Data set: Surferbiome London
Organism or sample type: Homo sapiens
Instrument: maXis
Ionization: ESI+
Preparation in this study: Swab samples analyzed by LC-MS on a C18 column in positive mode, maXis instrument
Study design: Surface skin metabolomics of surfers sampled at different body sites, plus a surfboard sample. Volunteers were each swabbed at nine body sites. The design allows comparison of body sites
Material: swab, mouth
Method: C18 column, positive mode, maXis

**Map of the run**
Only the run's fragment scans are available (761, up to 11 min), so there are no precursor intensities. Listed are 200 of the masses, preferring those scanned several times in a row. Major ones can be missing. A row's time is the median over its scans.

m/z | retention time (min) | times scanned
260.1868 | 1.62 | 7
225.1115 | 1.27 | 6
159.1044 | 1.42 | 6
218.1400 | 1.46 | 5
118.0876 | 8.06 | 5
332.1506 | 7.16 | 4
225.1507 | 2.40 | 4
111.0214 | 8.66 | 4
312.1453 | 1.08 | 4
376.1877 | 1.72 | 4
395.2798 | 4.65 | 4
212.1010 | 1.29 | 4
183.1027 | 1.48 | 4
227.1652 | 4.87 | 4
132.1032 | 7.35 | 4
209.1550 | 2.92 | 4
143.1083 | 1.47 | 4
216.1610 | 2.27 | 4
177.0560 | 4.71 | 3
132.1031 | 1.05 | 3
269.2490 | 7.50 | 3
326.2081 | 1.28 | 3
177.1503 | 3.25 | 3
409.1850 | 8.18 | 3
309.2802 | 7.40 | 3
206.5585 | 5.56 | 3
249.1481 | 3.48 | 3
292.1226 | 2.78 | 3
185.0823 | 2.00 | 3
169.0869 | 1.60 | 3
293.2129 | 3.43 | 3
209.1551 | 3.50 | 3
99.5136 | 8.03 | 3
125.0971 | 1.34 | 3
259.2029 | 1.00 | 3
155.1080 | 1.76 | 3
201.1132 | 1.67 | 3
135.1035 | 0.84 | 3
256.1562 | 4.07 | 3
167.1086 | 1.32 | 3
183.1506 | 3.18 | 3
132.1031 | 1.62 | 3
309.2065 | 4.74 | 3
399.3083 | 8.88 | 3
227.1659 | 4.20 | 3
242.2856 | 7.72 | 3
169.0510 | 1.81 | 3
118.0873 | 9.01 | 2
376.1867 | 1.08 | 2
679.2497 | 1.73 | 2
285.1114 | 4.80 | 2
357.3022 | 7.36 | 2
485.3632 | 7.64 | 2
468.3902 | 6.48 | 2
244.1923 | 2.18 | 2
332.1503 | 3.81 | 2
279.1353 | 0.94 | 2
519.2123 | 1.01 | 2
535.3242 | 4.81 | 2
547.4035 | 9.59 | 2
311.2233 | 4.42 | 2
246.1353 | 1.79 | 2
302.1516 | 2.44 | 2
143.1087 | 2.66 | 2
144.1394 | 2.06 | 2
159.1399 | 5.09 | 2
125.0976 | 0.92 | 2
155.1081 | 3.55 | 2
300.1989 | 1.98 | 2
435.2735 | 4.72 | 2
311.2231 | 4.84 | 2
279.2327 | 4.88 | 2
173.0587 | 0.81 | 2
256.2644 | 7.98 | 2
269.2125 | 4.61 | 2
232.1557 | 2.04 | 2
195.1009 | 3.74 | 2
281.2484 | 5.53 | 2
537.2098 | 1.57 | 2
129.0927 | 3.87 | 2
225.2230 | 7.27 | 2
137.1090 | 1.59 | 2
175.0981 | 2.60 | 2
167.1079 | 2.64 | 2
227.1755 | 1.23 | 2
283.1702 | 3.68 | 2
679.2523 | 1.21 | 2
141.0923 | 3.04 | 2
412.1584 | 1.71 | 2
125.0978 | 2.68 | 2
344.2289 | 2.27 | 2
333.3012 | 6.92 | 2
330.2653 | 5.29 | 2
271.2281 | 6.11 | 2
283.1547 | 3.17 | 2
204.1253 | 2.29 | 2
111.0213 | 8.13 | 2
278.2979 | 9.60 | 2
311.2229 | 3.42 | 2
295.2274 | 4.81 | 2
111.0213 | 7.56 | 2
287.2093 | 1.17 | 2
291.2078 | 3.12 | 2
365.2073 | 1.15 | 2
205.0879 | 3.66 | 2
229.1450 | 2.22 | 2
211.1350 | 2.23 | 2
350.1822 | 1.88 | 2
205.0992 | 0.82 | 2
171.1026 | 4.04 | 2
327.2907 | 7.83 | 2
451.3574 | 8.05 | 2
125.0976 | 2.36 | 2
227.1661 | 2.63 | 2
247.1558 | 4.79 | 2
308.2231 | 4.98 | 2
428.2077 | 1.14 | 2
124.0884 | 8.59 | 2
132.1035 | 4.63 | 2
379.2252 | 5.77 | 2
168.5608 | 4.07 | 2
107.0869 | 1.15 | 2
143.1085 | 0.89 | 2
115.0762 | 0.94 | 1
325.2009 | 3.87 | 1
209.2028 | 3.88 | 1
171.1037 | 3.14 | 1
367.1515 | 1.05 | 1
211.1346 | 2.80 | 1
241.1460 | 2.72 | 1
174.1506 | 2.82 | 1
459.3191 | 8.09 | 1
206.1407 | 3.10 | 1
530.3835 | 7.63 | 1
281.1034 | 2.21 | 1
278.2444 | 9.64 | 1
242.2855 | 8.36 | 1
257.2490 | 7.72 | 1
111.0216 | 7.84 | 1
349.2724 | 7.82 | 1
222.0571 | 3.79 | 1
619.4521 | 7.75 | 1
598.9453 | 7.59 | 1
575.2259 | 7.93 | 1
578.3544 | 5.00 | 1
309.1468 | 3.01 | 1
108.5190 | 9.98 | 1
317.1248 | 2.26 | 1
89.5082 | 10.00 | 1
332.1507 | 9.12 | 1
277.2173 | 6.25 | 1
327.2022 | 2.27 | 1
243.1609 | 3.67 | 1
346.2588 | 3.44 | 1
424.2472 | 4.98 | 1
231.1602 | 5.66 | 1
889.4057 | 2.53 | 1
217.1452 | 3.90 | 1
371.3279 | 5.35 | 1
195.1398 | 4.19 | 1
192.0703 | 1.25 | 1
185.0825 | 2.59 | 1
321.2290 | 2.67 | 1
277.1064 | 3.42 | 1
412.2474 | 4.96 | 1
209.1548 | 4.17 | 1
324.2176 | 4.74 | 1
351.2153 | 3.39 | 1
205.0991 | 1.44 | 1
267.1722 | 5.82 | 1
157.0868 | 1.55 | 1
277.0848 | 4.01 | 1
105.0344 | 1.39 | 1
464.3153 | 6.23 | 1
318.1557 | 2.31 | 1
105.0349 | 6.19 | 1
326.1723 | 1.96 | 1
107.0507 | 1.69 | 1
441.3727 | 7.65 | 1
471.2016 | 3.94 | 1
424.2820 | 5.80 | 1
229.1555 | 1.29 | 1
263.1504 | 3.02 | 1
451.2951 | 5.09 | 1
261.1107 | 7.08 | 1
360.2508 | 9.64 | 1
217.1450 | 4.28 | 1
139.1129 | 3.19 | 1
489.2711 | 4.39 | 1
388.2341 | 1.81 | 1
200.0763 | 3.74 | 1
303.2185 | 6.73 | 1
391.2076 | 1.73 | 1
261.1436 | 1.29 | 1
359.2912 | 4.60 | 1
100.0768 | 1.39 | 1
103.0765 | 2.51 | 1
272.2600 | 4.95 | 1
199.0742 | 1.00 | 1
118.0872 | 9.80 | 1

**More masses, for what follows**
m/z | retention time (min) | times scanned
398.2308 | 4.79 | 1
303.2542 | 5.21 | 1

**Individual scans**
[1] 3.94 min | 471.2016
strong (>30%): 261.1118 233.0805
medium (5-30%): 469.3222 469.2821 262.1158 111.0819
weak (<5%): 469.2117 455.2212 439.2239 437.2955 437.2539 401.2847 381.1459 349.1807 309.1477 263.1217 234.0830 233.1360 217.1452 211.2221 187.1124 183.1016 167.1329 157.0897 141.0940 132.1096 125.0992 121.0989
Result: Likely formula C24H32O8 ([M+Na]+, ion C24H32NaO8+). Estimated probability 0.76.
Assigned peaks:
  233.0805: C13H13O4+
  261.1118: C15H17O4+
  309.1477: C20H21O3+

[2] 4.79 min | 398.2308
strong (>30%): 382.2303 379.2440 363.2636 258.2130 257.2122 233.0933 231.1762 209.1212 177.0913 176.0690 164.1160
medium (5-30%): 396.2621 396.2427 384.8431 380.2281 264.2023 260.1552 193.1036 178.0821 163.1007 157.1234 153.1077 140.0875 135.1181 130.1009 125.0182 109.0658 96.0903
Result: LPE 12:0, C17H36NO7P, [M+H]+; lysophosphatidylethanolamine by its class-specific fragments.
Assigned peaks:
  176.0690: C10H10NO2+
  177.0913: C11H13O2+

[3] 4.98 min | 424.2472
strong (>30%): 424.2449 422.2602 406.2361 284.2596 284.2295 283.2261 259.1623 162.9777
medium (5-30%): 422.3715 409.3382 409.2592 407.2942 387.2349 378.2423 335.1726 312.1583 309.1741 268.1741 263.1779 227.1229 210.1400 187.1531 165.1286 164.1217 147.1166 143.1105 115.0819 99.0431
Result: lysophosphatidylethanolamine; LPE 14:1; C19H38NO7P; [M+H]+.
Assigned peaks:
  99.0431: C5H7O2+
  147.1166: C11H15+
  162.9777: C4H4O5P+
  283.2261: C17H31O3+
  406.2361: C19H37NO6P+ (H2O lost)
  424.2449: C19H39NO7P+ precursor

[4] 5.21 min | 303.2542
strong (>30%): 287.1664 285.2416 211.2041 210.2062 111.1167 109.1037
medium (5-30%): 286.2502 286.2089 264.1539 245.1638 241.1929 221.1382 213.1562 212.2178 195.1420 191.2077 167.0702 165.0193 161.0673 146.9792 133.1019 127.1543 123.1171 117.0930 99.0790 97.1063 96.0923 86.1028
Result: A weak lead: MG 14:0, C17H34O4, [M+H]+. Much of the strong signal is not assigned to this ion.

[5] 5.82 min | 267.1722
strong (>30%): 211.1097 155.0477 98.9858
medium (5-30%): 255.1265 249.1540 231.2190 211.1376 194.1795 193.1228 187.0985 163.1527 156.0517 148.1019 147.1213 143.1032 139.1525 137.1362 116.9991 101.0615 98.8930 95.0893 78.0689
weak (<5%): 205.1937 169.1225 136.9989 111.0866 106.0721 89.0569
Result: Likely formula C12H27O4P ([M+H]+, ion C12H28O4P+).

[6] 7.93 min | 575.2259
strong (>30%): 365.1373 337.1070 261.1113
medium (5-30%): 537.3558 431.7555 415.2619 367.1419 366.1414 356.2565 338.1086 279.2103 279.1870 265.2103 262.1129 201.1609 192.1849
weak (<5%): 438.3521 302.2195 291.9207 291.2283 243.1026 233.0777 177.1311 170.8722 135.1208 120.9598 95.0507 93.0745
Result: Likely formula C31H36O9 ([M+Na]+, ion C31H36NaO9+). Estimated probability 0.75.
Assigned peaks:
  233.0777: C11H14NaO4+
  261.1113: C15H17O4+
  279.2103: C21H27+
  337.1070: C20H17O5+
  365.1373: C22H21O5+

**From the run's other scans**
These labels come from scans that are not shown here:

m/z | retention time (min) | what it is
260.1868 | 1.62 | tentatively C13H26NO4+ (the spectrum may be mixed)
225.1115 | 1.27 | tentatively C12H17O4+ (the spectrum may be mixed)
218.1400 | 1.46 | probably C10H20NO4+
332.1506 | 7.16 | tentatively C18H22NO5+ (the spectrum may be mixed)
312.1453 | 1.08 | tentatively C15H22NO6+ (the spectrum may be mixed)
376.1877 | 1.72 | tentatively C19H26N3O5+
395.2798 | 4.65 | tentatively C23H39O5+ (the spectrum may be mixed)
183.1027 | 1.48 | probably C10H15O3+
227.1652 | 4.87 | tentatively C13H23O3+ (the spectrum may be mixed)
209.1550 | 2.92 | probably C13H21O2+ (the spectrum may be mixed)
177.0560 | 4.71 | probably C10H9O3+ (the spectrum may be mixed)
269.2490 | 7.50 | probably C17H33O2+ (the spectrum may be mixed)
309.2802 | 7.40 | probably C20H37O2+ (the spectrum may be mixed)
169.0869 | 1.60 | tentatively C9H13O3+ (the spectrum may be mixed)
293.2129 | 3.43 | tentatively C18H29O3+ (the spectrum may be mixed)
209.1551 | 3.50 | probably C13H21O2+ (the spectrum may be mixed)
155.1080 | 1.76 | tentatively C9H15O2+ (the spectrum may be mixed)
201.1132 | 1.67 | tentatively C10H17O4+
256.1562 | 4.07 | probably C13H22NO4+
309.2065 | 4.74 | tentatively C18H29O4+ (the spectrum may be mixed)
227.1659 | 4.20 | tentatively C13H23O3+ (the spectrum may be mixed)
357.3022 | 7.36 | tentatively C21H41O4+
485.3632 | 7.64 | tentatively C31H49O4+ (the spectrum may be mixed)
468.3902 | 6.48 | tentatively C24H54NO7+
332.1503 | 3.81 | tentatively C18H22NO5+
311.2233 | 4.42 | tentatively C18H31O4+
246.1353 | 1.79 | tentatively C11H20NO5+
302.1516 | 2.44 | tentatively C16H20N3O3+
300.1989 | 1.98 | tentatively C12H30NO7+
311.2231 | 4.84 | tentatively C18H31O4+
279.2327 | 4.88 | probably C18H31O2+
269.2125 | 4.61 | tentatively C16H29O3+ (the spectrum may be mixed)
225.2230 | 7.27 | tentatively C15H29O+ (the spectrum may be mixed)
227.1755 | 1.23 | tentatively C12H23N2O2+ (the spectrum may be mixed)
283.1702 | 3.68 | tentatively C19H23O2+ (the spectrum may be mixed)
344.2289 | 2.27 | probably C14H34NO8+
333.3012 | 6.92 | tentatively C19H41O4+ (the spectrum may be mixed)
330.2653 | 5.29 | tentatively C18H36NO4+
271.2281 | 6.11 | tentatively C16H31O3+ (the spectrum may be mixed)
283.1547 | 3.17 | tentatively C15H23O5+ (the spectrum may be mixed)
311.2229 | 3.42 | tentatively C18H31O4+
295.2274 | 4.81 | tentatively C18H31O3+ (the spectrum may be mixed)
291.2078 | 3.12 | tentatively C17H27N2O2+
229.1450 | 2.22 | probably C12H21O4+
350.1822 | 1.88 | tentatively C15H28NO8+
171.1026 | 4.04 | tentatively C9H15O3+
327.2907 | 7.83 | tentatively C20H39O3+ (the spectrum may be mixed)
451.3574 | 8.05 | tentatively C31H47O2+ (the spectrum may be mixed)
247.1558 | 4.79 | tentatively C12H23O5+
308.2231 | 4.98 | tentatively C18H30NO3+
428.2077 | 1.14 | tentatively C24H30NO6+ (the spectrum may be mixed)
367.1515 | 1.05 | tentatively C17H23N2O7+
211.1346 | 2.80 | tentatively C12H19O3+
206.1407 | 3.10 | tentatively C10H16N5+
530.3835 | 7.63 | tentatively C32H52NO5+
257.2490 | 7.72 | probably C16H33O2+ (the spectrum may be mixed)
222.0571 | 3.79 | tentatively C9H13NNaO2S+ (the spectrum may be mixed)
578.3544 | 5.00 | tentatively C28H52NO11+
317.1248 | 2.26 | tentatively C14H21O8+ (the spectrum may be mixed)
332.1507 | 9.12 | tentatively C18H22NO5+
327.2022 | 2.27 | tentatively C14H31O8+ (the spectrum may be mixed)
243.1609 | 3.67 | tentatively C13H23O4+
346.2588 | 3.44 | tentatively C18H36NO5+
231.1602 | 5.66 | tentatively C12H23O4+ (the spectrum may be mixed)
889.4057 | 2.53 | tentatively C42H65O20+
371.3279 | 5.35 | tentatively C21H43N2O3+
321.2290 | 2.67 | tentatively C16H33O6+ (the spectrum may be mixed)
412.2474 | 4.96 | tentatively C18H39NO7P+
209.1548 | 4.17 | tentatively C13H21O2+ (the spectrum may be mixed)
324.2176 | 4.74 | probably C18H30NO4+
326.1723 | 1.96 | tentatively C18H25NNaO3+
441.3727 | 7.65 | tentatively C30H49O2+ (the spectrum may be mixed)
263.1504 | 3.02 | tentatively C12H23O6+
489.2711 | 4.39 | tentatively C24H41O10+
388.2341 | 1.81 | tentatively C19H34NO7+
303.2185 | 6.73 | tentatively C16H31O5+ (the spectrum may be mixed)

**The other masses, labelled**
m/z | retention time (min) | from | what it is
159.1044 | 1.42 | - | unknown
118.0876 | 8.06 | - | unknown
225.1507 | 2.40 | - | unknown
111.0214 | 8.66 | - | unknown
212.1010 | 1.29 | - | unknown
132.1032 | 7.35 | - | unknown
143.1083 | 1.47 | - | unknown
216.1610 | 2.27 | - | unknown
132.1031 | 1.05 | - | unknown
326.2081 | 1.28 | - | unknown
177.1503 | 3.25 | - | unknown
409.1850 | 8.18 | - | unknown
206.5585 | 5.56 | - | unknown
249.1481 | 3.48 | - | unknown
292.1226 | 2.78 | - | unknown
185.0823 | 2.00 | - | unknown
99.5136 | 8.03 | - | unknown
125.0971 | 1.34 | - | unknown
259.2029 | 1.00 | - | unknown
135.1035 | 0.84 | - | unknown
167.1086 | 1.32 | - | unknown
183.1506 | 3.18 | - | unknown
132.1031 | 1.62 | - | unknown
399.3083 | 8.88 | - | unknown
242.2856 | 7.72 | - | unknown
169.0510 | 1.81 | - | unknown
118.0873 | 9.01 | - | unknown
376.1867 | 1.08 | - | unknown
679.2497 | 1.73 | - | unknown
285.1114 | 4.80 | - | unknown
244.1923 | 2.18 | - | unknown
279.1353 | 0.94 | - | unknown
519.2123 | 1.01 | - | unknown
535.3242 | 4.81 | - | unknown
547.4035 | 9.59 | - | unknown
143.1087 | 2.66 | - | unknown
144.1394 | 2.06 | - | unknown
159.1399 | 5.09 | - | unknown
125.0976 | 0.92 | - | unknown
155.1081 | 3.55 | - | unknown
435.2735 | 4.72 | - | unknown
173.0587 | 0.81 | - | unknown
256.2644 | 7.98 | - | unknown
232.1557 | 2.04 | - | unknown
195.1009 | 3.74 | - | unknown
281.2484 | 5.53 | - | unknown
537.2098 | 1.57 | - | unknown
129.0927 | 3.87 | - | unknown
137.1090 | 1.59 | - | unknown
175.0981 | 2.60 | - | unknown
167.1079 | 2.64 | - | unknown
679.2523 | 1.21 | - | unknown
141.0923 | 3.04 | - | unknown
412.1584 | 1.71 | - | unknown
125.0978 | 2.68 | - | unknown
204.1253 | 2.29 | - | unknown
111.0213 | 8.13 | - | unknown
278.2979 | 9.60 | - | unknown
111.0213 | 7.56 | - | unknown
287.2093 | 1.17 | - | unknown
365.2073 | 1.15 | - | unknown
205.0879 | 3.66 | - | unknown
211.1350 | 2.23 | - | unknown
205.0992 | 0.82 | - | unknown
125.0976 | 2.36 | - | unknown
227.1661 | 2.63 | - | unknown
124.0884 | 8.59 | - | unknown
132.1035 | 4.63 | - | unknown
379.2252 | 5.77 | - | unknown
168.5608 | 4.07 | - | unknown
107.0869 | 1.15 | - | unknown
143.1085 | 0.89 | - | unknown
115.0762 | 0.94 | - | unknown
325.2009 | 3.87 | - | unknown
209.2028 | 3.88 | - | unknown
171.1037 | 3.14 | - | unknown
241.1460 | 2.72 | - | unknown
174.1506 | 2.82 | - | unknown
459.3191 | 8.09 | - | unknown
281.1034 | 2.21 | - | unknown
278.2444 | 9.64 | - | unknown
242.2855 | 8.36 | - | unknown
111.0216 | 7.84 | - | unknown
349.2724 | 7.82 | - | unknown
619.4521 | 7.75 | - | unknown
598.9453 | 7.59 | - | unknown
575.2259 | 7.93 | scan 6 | probably C31H36O9 [M+Na]+
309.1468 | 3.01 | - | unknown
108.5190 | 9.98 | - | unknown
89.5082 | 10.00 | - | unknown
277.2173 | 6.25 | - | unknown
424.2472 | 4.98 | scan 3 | LPE 14:1, C19H38NO7P [M+H]+
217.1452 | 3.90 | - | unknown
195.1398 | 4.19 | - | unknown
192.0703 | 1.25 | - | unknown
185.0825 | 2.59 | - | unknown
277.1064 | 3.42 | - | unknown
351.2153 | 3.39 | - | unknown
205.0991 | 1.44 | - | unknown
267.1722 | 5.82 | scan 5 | probably C12H27O4P [M+H]+
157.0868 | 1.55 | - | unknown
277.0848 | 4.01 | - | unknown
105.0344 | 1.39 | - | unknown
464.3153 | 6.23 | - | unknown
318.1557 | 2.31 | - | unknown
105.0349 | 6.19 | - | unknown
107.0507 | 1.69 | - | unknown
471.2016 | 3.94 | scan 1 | probably C24H32O8 [M+Na]+
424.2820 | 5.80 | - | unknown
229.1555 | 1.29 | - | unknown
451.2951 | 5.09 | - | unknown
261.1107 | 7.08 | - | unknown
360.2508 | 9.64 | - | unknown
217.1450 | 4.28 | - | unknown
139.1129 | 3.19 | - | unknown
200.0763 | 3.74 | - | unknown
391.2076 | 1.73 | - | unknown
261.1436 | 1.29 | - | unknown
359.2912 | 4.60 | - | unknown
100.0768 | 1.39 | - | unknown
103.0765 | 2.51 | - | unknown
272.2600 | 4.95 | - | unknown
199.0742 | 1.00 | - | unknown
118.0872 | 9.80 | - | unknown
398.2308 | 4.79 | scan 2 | LPE 12:0, C17H36NO7P [M+H]+
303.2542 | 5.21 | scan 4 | tentatively MG 14:0, C17H34O4 [M+H]+ (the spectrum may be mixed)

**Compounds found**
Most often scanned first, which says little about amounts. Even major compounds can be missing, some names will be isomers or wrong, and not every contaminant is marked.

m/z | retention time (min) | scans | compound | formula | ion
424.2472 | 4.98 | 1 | LPE 14:1 | C19H38NO7P | [M+H]+
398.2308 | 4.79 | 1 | LPE 12:0 | C17H36NO7P | [M+H]+
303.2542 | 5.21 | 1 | tentatively MG 14:0 (the spectrum may be mixed) | C17H34O4 | [M+H]+